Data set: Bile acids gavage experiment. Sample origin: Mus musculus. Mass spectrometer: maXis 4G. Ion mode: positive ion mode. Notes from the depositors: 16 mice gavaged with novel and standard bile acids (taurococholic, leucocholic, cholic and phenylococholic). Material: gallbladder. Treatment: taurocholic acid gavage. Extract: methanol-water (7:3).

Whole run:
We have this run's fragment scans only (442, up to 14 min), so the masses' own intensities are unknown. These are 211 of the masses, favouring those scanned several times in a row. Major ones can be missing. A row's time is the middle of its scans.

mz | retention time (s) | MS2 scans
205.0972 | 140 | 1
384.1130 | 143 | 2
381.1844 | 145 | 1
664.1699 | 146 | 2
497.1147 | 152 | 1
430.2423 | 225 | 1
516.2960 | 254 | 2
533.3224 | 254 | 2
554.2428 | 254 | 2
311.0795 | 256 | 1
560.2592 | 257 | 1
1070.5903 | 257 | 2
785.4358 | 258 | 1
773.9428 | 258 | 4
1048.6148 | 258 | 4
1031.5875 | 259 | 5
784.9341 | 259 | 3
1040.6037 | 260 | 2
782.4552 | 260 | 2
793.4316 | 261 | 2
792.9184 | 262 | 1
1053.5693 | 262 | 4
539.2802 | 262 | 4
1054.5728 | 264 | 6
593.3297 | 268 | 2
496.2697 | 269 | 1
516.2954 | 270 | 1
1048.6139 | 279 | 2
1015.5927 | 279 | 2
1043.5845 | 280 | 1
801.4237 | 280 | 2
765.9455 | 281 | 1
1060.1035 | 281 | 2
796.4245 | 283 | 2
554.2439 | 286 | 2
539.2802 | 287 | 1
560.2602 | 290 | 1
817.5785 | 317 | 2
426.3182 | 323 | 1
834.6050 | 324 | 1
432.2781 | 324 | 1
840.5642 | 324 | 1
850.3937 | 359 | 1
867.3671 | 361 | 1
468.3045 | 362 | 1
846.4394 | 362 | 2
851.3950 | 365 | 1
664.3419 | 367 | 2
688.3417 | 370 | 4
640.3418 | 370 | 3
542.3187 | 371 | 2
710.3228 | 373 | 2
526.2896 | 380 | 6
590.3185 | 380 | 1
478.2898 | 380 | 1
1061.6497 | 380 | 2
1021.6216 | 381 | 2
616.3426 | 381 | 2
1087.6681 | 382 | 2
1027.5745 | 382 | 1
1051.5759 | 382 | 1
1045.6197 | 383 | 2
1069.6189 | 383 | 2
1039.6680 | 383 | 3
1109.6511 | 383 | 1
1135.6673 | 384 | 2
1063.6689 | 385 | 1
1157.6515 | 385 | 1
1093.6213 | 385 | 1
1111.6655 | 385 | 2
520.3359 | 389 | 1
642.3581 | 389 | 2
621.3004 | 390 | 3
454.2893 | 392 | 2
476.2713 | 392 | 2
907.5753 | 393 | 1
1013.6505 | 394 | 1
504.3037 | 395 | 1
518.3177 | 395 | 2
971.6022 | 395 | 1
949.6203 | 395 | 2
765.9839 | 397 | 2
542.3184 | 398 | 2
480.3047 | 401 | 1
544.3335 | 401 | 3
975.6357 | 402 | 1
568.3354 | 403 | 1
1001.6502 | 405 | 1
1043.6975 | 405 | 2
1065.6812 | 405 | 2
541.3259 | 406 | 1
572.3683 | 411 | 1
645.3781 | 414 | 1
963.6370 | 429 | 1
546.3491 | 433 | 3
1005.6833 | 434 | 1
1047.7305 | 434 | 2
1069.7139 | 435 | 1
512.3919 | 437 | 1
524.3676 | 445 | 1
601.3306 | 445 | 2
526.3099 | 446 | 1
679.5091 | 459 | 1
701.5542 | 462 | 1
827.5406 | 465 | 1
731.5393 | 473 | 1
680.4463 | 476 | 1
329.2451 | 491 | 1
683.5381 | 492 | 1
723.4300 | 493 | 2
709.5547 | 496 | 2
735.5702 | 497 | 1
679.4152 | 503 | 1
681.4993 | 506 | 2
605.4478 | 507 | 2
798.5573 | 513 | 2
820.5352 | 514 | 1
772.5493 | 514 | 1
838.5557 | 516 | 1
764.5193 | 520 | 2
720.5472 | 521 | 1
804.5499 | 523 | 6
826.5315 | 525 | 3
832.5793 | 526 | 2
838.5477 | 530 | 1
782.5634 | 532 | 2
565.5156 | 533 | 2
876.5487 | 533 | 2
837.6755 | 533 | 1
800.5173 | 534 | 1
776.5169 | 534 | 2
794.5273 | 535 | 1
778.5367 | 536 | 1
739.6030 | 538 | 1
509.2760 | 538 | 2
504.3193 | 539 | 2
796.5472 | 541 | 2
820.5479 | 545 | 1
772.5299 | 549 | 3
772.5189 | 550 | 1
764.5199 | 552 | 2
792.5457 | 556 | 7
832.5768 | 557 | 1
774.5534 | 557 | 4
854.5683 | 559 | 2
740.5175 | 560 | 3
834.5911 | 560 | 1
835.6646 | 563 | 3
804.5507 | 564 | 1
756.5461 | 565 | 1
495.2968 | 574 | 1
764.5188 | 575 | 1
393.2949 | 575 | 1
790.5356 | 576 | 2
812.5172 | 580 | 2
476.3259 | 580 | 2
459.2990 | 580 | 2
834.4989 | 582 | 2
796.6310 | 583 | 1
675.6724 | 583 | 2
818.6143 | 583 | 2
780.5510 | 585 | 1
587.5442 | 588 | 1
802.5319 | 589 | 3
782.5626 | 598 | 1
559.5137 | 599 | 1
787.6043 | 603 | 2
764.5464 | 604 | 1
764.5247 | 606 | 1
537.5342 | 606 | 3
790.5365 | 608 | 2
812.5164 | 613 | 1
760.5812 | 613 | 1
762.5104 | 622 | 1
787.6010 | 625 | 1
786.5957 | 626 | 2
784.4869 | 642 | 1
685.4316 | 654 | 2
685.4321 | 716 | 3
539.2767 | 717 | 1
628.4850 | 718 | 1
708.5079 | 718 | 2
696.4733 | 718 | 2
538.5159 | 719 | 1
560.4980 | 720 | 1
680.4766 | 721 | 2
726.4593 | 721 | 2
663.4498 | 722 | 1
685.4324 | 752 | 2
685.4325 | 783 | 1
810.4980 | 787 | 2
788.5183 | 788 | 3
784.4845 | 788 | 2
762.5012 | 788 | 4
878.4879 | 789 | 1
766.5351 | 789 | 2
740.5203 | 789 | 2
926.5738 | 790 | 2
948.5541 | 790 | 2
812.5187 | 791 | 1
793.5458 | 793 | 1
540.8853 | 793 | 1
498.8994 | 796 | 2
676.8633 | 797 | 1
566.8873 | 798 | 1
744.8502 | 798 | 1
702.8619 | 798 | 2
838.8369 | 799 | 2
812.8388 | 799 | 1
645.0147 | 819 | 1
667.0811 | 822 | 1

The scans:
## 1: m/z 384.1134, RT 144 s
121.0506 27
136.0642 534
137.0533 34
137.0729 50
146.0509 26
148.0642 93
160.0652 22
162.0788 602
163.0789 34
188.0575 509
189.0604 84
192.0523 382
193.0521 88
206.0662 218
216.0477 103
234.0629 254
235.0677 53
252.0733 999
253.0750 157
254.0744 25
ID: C14H17N5O8, seen as [M+H]+. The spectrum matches S-N6-succinyladenosine, O=C(O)CC(Nc1ncnc2c1ncn2C1OC(CO)C(O)C1O)C(=O)O (MSI level 2).
Assigned peaks: m/z 252.0733 C9H10N5O4+ | m/z 192.0523 C7H6N5O2+ | m/z 188.0575 C8H6N5O+ | m/z 136.0642 C7H8N2O+•

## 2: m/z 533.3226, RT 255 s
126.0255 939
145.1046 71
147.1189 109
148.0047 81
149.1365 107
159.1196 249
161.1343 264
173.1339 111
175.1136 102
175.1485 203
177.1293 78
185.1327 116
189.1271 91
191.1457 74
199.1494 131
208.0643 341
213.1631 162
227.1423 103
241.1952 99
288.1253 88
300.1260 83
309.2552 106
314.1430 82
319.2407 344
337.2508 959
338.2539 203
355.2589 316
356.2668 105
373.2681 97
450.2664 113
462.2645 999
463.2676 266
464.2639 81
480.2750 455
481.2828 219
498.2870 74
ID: [M+NH4]+ of C26H45NO7S; best candidate, uncertain: taurohyocholic acid, CC(CCC(=O)NCCS(=O)(=O)O)C1CCC2C3C(O)C(O)C4CC(O)CCC4(C)C3CCC12C.
Assigned peaks: m/z 498.2870 C26H44NO6S+ (H2O + NH3 lost) | m/z 481.2828 C26H43NO5S+• | m/z 480.2750 C26H42NO5S+ (2 H2O + NH3 lost) | m/z 450.2664 C25H40NO4S+ | m/z 355.2589 C19H35N2O4+ | m/z 314.1430 C15H24NO4S+ | m/z 309.2552 C18H33N2O2+ | m/z 300.1260 C14H22NO4S+ | m/z 241.1952 C18H25+ | m/z 227.1423 C16H19O+ | m/z 213.1631 C16H21+ | m/z 208.0643 C7H14NO4S+ | m/z 199.1494 C15H19+ | m/z 191.1457 C10H23OS+ | m/z 189.1271 C13H17O+ | m/z 185.1327 C14H17+ | m/z 175.1485 C13H19+ | m/z 173.1339 C13H17+ | m/z 159.1196 C9H19S+ | m/z 145.1046 C8H17S+ | m/z 126.0255 C5H6N2S+•
Candidates for C26H45NO7S [M+NH4]+, with the chance of each: taurohyocholic acid, CC(CCC(=O)NCCS(=O)(=O)O)C1CCC2C3C(O)C(O)C4CC(O)CCC4(C)C3CCC12C 0.67 | CC(CCC(=O)NCCS(=O)(=O)O)C1CCC2C3(O)CCC4CC(O)CCC4(C)C3CC(O)C12C 0.05 | something else 0.28

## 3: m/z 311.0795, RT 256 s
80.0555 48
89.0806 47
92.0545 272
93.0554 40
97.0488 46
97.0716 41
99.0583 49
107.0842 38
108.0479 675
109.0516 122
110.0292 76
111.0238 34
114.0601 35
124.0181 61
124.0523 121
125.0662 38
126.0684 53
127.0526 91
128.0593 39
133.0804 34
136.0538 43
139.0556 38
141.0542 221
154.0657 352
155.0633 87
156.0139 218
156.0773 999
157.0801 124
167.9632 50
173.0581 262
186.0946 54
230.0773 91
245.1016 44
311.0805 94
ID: Likely Sulfadimethoxine, COc1cc(NS(=O)(=O)c2ccc(N)cc2)nc(OC)n1 (C12H14N4O4S, [M+H]+).
Assigned peaks: m/z 311.0805 C12H15N4O4S+ (precursor) | m/z 173.0581 C9H7N3O+• | m/z 156.0773 C6H10N3O2+ | m/z 155.0633 C7H11N2S+ | m/z 141.0542 C7H9O3+ | m/z 136.0538 C3H10N3OS+ | m/z 124.0523 C7H8O2+• | m/z 108.0479 C3H10NOS+
Candidates for C12H14N4O4S [M+H]+, with the chance of each: Sulfadimethoxine, COc1cc(NS(=O)(=O)c2ccc(N)cc2)nc(OC)n1 0.78 | Sulfadoxine, COc1ncnc(NS(=O)(=O)c2ccc(N)cc2)c1OC 0.08 | sulphamoprine, COc1cc(OC)nc(NS(=O)(=O)c2ccc(N)cc2)n1 0.07 | something else 0.07

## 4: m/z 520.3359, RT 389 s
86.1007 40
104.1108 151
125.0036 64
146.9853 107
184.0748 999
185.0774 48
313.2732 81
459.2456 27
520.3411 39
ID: Tentatively the lipid LPC 18:2 (C26H50NO7P, [M+H]+).
Assigned peaks: m/z 520.3411 C26H51NO7P+ (precursor) | m/z 313.2732 C19H37O3+ | m/z 146.9853 C4H4O4P+

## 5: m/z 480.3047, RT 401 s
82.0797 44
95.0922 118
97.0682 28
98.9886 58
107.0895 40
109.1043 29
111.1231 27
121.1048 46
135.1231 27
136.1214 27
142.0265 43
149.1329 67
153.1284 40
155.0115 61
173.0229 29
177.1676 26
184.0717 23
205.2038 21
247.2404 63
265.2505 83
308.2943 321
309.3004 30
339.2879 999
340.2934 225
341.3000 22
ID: lysophosphatidylethanolamine; LPE 18:1; C23H46NO7P; [M+H]+.
Assigned peaks: m/z 339.2879 C21H39O3+ | m/z 308.2943 C20H38NO+ | m/z 155.0115 C3H8O5P+ | m/z 149.1329 C11H17+ | m/z 142.0265 C2H9NO4P+

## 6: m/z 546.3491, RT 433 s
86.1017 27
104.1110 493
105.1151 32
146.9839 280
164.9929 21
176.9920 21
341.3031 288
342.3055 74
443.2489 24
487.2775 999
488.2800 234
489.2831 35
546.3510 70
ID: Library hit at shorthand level: LPC 18:0 | C26H54NO7P | [M+Na]+. Branching and the place of the chain on the backbone are not determined.
Assigned peaks: m/z 546.3510 C26H54NNaO7P+ (precursor) | m/z 487.2775 C23H45NaO7P+ (C3H9N lost) | m/z 341.3031 C21H41O3+ | m/z 176.9920 C3H7NaO5P+ | m/z 146.9839 C4H4O4P+

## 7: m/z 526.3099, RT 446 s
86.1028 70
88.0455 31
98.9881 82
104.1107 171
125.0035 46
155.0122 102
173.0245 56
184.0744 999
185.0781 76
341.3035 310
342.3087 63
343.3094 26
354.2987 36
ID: Tentatively the lipid LPS 18:0 (C24H48NO9P, [M+H]+).
Assigned peaks: m/z 341.3035 C21H41O3+ | m/z 184.0744 C5H15NO4P+

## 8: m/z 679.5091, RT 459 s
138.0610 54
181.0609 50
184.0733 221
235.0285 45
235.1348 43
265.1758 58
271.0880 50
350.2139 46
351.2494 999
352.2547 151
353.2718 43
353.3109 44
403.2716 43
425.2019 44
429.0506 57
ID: Tentatively the lipid MG 16:1 (C19H36O4, [2M+Na]+). This ion alone may not settle the call.
Assigned peaks: m/z 403.2716 C21H39O7+ | m/z 353.2718 C21H37O4+ | m/z 351.2494 C19H36NaO4+ | m/z 235.1348 C14H19O3+

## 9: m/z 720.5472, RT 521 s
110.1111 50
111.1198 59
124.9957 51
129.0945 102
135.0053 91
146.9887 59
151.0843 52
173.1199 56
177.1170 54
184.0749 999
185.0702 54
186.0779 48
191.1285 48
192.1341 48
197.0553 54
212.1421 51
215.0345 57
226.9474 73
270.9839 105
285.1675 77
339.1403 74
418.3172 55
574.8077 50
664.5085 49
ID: phosphatidylcholine; PC 31:0; C39H78NO8P; [M+H]+.
Assigned peaks: m/z 191.1285 C9H19O4+

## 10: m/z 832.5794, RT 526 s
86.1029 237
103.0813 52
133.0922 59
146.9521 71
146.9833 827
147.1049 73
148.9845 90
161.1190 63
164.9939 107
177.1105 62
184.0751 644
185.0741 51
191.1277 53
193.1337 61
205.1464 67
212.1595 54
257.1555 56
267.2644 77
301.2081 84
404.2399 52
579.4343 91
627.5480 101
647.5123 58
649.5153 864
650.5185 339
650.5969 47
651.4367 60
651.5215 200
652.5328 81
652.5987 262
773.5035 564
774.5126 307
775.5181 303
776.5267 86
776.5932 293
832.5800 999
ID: Tentatively the lipid PC 38:4 (C46H84NO8P, [M+Na]+).
Assigned peaks: m/z 832.5800 C46H84NNaO8P+ (precursor) | m/z 776.5267 C42H76NNaO8P+ (C4H8 lost) | m/z 775.5181 C42H75NNaO8P+• | m/z 774.5126 C43H76NaO8P+• | m/z 257.1555 C17H21O2+ | m/z 191.1277 C9H19O4+ | m/z 184.0751 C12H10NO+ | m/z 146.9833 C4H4O4P+

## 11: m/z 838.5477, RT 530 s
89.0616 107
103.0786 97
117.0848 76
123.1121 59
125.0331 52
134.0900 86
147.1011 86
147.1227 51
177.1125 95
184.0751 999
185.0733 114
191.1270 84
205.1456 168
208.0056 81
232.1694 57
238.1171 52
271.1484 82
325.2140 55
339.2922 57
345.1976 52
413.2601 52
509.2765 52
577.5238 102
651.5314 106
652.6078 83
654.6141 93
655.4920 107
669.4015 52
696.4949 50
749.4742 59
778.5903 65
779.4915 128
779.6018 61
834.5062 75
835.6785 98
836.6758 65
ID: Tentatively the lipid PC 38:6;O2 (C46H80NO10P, [M+H]+). A better scan would help confirm this.
Assigned peaks: m/z 779.4915 C43H72O10P+ (C3H9N lost) | m/z 749.4742 C42H70O9P+ (C4H11NO lost) | m/z 696.4949 C39H71NO7P+ | m/z 325.2140 C15H34O5P+ | m/z 271.1484 C21H19+ | m/z 232.1694 C15H22NO+ | m/z 205.1456 C13H19NO+• | m/z 191.1270 C9H19O4+ | m/z 184.0751 C12H10NO+ | m/z 147.1011 C7H15O3+

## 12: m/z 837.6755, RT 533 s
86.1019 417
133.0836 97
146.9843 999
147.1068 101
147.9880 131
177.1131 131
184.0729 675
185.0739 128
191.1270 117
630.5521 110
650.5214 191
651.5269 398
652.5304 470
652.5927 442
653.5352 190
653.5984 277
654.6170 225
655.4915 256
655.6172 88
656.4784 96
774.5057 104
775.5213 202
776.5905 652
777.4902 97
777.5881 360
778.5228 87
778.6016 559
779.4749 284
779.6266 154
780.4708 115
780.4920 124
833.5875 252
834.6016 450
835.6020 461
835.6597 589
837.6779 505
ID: Tentatively the lipid SM 42:1;O2 (C47H95N2O6P, [M+Na]+).

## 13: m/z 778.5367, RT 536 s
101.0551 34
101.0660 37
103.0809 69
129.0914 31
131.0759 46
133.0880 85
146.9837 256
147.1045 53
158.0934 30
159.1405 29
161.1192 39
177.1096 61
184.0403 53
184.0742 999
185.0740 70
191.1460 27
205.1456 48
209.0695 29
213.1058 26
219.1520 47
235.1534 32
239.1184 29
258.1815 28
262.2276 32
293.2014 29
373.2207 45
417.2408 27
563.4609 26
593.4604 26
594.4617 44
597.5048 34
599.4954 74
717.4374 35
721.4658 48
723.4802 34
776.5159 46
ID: Likely the lipid PC 36:6 (C44H76NO8P, [M+H]+).
Assigned peaks: m/z 184.0742 C5H15NO4P+ | m/z 184.0403 C11H6NO2+ | m/z 146.9837 C4H4O4P+

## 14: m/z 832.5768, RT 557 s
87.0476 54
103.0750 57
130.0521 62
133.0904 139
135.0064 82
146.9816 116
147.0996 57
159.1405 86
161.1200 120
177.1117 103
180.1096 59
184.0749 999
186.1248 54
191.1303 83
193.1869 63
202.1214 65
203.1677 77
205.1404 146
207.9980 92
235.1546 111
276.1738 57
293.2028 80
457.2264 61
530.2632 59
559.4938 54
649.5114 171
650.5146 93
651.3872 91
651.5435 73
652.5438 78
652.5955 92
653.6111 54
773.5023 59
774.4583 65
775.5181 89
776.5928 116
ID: Likely the lipid PC 40:7 (C48H82NO8P, [M+H]+).
Assigned peaks: m/z 776.5928 C46H83NO6P+ (C2O2 lost) | m/z 235.1546 C11H23O5+ | m/z 202.1214 C13H16NO+ | m/z 161.1200 C11H15N+• | m/z 103.0750 C5H11O2+

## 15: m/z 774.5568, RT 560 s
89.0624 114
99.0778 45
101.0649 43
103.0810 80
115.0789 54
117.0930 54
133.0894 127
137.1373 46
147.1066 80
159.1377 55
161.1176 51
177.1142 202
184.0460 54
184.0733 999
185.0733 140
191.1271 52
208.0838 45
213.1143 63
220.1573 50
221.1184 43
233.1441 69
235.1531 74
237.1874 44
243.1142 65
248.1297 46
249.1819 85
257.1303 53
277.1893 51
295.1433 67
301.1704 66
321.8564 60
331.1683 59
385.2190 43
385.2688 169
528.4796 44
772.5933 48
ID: Likely the lipid PC 34:2;O (C42H80NO9P, [M+H]+).
Assigned peaks: m/z 528.4796 C35H62NO2+ | m/z 385.2190 C27H29O2+ | m/z 257.1303 C13H22O3P+ | m/z 248.1297 C14H18NO3+ | m/z 243.1142 C12H20O3P+ | m/z 235.1531 C11H23O5+ | m/z 221.1184 C13H17O3+ | m/z 191.1271 C9H19O4+ | m/z 184.0733 C5H15NO4P+ | m/z 161.1176 C8H17O3+ | m/z 159.1377 C9H19O2+ | m/z 133.0894 C9H11N+•

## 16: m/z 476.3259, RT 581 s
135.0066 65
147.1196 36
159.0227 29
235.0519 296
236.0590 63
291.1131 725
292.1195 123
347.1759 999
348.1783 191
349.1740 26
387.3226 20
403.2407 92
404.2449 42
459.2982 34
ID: [M+NH4]+ of C28H43O3P; best candidate, uncertain: bis(2,4-ditert-butylphenyl) hydrogen phosphite, CC(C)(C)c1ccc(OP(O)Oc2ccc(C(C)(C)C)cc2C(C)(C)C)c(C(C)(C)C)c1. Class: Benzene and substituted derivatives.
Assigned peaks: m/z 403.2407 C24H36O3P+ (C4H11N lost) | m/z 347.1759 C20H28O3P+ | m/z 291.1131 C16H20O3P+ | m/z 235.0519 C12H12O3P+
Candidates for C28H43O3P [M+NH4]+, with the chance of each: bis(2,4-ditert-butylphenyl) hydrogen phosphite, CC(C)(C)c1ccc(OP(O)Oc2ccc(C(C)(C)C)cc2C(C)(C)C)c(C(C)(C)C)c1 0.57 | something else 0.43

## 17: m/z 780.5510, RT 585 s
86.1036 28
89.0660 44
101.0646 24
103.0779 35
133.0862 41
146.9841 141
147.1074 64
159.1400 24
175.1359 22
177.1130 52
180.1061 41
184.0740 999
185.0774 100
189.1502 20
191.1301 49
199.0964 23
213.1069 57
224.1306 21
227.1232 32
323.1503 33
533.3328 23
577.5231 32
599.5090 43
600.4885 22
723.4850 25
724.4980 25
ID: Likely the lipid PC 36:5 (C44H78NO8P, [M+H]+).
Assigned peaks: m/z 184.0740 C5H15NO4P+ | m/z 146.9841 C4H4O4P+

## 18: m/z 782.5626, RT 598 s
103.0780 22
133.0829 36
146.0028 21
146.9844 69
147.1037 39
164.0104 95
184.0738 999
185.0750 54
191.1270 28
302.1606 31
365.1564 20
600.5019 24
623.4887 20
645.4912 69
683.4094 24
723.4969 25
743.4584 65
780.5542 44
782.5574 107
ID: Tentatively the lipid PC 36:4 (C44H80NO8P, [M+H]+).
Assigned peaks: m/z 184.0738 C5H15NO4P+ | m/z 164.0104 C4H7NO4P+ | m/z 146.9844 C4H4O4P+

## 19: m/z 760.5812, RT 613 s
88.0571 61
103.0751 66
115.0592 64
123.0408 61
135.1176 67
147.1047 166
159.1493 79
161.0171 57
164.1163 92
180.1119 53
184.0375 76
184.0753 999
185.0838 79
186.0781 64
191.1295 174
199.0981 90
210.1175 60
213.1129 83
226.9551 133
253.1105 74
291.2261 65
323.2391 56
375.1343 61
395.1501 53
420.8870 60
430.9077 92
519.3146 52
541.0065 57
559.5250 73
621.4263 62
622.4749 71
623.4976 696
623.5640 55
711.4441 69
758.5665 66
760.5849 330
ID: Level 3: PC 34:1 | C42H82NO8P | [M+H]+.
Assigned peaks: m/z 760.5849 C42H83NO8P+ (precursor) | m/z 623.5640 C39H75O5+ | m/z 623.4976 C34H72O7P+ | m/z 323.2391 C23H31O+ | m/z 213.1129 C11H17O4+ | m/z 199.0981 C10H15O4+ | m/z 191.1295 C9H19O4+ | m/z 184.0753 C12H10NO+ | m/z 184.0375 C4H11NO5P+ | m/z 147.1047 C10H13N+• | m/z 135.1176 C10H15+ | m/z 103.0751 C5H11O2+

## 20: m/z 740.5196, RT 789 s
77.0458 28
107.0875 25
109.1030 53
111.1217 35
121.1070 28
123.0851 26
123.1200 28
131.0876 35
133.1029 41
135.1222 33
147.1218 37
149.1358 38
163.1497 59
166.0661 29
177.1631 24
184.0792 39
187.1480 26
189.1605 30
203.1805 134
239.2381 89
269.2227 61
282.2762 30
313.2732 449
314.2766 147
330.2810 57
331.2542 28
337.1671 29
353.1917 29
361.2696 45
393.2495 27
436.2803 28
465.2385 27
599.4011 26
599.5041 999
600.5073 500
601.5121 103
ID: phosphatidylethanolamine; PE 36:4; C41H74NO8P; [M+H]+.
Assigned peaks: m/z 599.5041 C39H67O4+ | m/z 330.2810 C22H36NO+ | m/z 313.2732 C19H37O3+ | m/z 239.2381 C16H31O+ | m/z 203.1805 C15H23+ | m/z 163.1497 C12H19+

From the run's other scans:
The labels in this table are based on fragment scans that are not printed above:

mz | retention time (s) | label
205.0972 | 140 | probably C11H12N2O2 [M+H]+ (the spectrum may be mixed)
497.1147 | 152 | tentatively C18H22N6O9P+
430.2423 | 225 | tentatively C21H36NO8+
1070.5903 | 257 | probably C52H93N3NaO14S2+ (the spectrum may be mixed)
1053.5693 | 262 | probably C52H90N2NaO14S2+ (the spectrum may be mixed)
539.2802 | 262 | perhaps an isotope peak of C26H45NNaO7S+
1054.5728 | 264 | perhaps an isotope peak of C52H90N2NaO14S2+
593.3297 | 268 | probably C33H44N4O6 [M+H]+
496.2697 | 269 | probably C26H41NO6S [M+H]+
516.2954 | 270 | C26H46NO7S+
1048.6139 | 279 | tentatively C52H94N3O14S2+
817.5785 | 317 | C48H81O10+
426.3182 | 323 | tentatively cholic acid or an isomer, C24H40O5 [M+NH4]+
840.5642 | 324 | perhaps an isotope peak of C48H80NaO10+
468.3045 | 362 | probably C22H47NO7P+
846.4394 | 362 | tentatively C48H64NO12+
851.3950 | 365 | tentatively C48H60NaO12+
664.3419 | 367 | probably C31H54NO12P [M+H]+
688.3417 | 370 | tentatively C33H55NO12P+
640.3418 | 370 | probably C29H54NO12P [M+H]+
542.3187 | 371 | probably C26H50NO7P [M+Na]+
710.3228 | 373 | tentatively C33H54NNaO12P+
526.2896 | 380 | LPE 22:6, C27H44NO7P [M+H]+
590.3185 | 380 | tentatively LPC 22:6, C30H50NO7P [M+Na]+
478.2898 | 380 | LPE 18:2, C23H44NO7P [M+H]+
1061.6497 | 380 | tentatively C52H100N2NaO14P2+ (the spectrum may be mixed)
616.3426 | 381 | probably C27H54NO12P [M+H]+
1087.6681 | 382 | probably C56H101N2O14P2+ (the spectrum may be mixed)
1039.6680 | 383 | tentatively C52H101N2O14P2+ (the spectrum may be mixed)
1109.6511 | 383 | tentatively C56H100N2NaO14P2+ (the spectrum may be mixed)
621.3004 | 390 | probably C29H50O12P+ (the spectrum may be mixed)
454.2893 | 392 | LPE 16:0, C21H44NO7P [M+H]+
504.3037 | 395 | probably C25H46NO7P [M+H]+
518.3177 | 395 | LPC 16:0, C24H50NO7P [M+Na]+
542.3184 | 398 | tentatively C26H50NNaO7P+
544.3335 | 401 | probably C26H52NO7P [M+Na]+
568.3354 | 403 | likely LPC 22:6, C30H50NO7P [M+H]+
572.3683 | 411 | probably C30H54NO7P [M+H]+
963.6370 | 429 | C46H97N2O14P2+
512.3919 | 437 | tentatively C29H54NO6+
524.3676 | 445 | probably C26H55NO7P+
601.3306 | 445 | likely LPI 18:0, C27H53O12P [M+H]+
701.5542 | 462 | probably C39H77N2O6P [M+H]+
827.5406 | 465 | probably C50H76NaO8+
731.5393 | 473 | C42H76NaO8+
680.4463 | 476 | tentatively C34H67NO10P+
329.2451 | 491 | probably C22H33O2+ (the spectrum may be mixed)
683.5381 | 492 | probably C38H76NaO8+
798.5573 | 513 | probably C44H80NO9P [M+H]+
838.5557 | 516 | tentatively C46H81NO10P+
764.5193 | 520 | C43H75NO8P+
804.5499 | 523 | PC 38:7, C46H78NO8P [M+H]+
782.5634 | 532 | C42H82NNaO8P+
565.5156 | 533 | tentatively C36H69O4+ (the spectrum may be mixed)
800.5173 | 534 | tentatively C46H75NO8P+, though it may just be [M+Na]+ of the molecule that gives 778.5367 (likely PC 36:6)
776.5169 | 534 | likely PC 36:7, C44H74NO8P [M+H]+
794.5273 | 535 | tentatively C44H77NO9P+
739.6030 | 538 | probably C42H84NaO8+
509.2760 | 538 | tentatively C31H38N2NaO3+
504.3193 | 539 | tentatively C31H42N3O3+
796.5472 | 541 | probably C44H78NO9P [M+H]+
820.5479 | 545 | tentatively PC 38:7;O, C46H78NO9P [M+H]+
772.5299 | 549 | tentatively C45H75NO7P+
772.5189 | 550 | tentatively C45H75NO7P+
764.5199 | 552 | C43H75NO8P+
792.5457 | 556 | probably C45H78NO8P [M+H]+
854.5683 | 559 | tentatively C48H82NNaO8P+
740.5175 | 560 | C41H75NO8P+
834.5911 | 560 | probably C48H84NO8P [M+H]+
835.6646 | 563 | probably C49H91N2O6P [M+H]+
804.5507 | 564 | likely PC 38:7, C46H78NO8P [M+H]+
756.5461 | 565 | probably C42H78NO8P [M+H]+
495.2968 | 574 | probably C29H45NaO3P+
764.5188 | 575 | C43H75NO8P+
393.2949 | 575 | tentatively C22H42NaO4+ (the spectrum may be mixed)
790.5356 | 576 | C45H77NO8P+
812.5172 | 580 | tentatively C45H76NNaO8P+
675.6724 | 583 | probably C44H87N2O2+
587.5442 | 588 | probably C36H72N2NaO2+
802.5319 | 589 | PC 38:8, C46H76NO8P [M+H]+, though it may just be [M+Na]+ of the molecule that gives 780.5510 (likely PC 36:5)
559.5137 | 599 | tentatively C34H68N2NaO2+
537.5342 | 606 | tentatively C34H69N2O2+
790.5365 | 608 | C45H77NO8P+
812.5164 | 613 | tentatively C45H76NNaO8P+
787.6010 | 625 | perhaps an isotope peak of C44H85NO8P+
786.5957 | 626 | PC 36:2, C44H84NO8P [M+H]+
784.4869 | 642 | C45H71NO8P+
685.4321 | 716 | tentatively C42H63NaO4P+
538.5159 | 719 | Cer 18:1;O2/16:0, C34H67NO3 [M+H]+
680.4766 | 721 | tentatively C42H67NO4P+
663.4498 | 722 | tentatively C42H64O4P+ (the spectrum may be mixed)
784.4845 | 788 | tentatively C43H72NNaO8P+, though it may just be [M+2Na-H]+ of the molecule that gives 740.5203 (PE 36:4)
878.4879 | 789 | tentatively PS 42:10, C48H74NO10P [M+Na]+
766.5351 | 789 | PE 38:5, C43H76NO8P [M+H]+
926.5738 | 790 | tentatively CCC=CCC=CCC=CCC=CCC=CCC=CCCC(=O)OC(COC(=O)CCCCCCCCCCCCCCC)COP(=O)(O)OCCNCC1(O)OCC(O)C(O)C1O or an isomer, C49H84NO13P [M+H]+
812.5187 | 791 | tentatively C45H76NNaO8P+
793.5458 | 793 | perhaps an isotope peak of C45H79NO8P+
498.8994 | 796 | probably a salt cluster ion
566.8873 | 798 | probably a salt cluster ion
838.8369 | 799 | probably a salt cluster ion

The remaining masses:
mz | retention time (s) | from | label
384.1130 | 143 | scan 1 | putatively S-N6-succinyladenosine, C14H17N5O8 [M+H]+
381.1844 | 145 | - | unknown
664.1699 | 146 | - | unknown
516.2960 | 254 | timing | probably [M+H]+ of the molecule that gives 533.3224 (tentatively taurohyocholic acid)
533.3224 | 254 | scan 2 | tentatively taurohyocholic acid, C26H45NO7S [M+NH4]+
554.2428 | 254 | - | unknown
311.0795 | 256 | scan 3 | likely Sulfadimethoxine, C12H14N4O4S [M+H]+, often an added standard
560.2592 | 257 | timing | probably [M+2Na-H]+ of the molecule that gives 533.3224 (tentatively taurohyocholic acid)
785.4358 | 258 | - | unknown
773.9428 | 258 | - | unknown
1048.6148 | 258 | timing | probably [2M+NH4]+ of the molecule that gives 533.3224 (tentatively taurohyocholic acid)
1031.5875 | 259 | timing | probably [2M+H]+ of the molecule that gives 533.3224 (tentatively taurohyocholic acid)
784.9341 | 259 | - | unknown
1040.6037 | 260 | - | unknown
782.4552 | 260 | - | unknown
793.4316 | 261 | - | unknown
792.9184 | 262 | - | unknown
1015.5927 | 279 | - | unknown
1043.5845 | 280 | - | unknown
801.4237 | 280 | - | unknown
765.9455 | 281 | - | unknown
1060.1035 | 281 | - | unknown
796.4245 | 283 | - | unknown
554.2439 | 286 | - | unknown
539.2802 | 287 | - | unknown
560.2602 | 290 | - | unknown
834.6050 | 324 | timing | probably [2M+NH4]+ of the molecule that gives 426.3182 (tentatively cholic acid or an isomer)
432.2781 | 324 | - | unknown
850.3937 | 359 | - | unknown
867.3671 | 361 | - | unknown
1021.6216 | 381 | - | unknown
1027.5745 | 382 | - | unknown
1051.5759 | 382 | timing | probably [2M+H]+ of the molecule that gives 526.2896 (LPE 22:6)
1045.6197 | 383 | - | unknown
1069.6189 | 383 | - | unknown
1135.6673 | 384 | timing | probably [2M+H]+ of the molecule that gives 590.3185 (tentatively LPC 22:6)
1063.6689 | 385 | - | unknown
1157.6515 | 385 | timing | probably [2M+Na]+ of the molecule that gives 590.3185 (tentatively LPC 22:6)
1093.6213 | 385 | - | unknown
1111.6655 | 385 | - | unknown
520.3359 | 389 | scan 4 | tentatively LPC 18:2, C26H50NO7P [M+H]+
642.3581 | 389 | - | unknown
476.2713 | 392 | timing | probably [M+Na]+ of the molecule that gives 454.2893 (LPE 16:0)
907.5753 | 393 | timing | probably [2M+H]+ of the molecule that gives 454.2893 (LPE 16:0)
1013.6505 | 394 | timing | probably [2M+Na]+ of the molecule that gives 518.3177 (LPC 16:0)
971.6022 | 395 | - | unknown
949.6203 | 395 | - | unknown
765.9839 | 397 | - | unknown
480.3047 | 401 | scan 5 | LPE 18:1, C23H46NO7P [M+H]+
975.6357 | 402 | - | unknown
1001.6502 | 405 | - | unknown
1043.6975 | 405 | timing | probably [2M+H]+ of the molecule that gives 544.3335 (C26H52NO7P)
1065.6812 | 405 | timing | probably [2M+Na]+ of the molecule that gives 544.3335 (C26H52NO7P)
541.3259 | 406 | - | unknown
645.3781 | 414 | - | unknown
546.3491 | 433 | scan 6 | putatively LPC 18:0, C26H54NO7P [M+Na]+
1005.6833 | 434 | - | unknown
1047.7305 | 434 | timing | probably [2M+H]+ of the molecule that gives 546.3491 (putatively LPC 18:0)
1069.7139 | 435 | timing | probably [2M+Na]+ of the molecule that gives 546.3491 (putatively LPC 18:0)
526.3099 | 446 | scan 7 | tentatively LPS 18:0, C24H48NO9P [M+H]+
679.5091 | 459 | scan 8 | tentatively MG 16:1, C19H36O4 [2M+Na]+
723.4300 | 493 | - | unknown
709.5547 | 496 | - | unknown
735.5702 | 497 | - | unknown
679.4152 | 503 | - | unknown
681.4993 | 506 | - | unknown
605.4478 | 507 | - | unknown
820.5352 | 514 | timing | probably [M+Na]+ of the molecule that gives 798.5573 (C44H80NO9P)
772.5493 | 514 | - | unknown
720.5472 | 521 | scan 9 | PC 31:0, C39H78NO8P [M+H]+
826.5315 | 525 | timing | probably [M+Na]+ of the molecule that gives 804.5499 (PC 38:7)
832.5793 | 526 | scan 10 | tentatively PC 38:4, C46H84NO8P [M+Na]+
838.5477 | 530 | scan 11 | tentatively PC 38:6;O2, C46H80NO10P [M+H]+
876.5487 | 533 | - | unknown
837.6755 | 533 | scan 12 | tentatively SM 42:1;O2, C47H95N2O6P [M+Na]+
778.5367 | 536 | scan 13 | likely PC 36:6, C44H76NO8P [M+H]+
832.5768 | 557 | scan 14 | likely PC 40:7, C48H82NO8P [M+H]+
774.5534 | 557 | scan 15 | likely PC 34:2;O, C42H80NO9P [M+H]+
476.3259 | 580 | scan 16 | tentatively bis(2,4-ditert-butylphenyl) hydrogen phosphite, C28H43O3P [M+NH4]+, usually a lab contaminant
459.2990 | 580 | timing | probably [M+H]+ of the molecule that gives 476.3259 (C28H43O3P), usually a lab contaminant
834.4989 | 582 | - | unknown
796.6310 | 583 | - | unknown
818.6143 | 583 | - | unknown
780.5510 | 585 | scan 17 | likely PC 36:5, C44H78NO8P [M+H]+
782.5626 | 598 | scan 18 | tentatively PC 36:4, C44H80NO8P [M+H]+
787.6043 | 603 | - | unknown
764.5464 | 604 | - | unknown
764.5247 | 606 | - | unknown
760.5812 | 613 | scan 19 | PC 34:1, C42H82NO8P [M+H]+
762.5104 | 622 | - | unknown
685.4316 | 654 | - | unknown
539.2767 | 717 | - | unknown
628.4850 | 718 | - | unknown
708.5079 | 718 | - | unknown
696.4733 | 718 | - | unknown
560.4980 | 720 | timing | probably [M+Na]+ of the molecule that gives 538.5159 (Cer 18:1;O2/16:0)
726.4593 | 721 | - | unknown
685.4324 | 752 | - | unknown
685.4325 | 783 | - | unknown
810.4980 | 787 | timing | probably [M+2Na-H]+ of the molecule that gives 766.5351 (PE 38:5)
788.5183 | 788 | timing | probably [M+Na]+ of the molecule that gives 766.5351 (PE 38:5)
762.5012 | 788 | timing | probably [M+Na]+ of the molecule that gives 740.5203 (PE 36:4)
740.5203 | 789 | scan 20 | PE 36:4, C41H74NO8P [M+H]+
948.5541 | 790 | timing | probably [M+Na]+ of the molecule that gives 926.5738 (C49H84NO13P)
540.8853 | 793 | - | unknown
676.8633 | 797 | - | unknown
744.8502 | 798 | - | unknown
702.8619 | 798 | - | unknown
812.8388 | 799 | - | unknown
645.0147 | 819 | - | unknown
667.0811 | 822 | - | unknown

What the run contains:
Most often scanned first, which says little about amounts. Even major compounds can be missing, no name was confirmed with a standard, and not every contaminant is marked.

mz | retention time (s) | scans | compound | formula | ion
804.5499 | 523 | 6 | PC 38:7 | C46H78NO8P | [M+H]+
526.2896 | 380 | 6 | LPE 22:6 | C27H44NO7P | [M+H]+
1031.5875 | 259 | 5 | tentatively taurohyocholic acid | C26H45NO7S | probably [2M+H]+
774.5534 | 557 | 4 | likely PC 34:2;O | C42H80NO9P | [M+H]+
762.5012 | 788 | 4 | PE 36:4 | C41H74NO8P | probably [M+Na]+
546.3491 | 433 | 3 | putatively LPC 18:0 | C26H54NO7P | [M+Na]+
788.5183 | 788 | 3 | PE 38:5 | C43H76NO8P | probably [M+Na]+
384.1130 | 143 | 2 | putatively S-N6-succinyladenosine | C14H17N5O8 | [M+H]+
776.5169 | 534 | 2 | likely PC 36:7 | C44H74NO8P | [M+H]+
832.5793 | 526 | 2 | tentatively PC 38:4 | C46H84NO8P | [M+Na]+
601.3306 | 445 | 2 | likely LPI 18:0 | C27H53O12P | [M+H]+
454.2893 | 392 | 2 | LPE 16:0 | C21H44NO7P | [M+H]+
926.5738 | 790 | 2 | tentatively CCC=CCC=CCC=CCC=CCC=CCC=CCCC(=O)OC(COC(=O)CCCCCCCCCCCCCCC)COP(=O)(O)OCCNCC1(O)OCC(O)C(O)C1O or an isomer | C49H84NO13P | [M+H]+
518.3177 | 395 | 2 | LPC 16:0 | C24H50NO7P | [M+Na]+
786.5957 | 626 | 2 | PC 36:2 | C44H84NO8P | [M+H]+
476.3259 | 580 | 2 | tentatively bis(2,4-ditert-butylphenyl) hydrogen phosphite, usually a lab contaminant | C28H43O3P | [M+NH4]+
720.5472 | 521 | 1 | PC 31:0 | C39H78NO8P | [M+H]+
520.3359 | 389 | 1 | tentatively LPC 18:2 | C26H50NO7P | [M+H]+
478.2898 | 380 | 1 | LPE 18:2 | C23H44NO7P | [M+H]+
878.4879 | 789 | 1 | tentatively PS 42:10 | C48H74NO10P | [M+Na]+
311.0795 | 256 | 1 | likely Sulfadimethoxine, often an added standard | C12H14N4O4S | [M+H]+
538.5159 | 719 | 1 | Cer 18:1;O2/16:0 | C34H67NO3 | [M+H]+
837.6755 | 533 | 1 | tentatively SM 42:1;O2 | C47H95N2O6P | [M+Na]+
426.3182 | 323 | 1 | tentatively cholic acid or an isomer | C24H40O5 | [M+NH4]+
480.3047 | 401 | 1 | LPE 18:1 | C23H46NO7P | [M+H]+
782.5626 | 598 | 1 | tentatively PC 36:4 | C44H80NO8P | [M+H]+
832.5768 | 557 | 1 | likely PC 40:7 | C48H82NO8P | [M+H]+
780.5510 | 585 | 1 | likely PC 36:5 | C44H78NO8P | [M+H]+
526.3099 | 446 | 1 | tentatively LPS 18:0 | C24H48NO9P | [M+H]+
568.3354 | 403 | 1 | likely LPC 22:6 | C30H50NO7P | [M+H]+
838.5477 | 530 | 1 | tentatively PC 38:6;O2 | C46H80NO10P | [M+H]+
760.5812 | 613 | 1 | PC 34:1 | C42H82NO8P | [M+H]+
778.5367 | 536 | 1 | likely PC 36:6 | C44H76NO8P | [M+H]+
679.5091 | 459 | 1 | tentatively MG 16:1 | C19H36O4 | [2M+Na]+
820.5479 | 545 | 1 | tentatively PC 38:7;O | C46H78NO9P | [M+H]+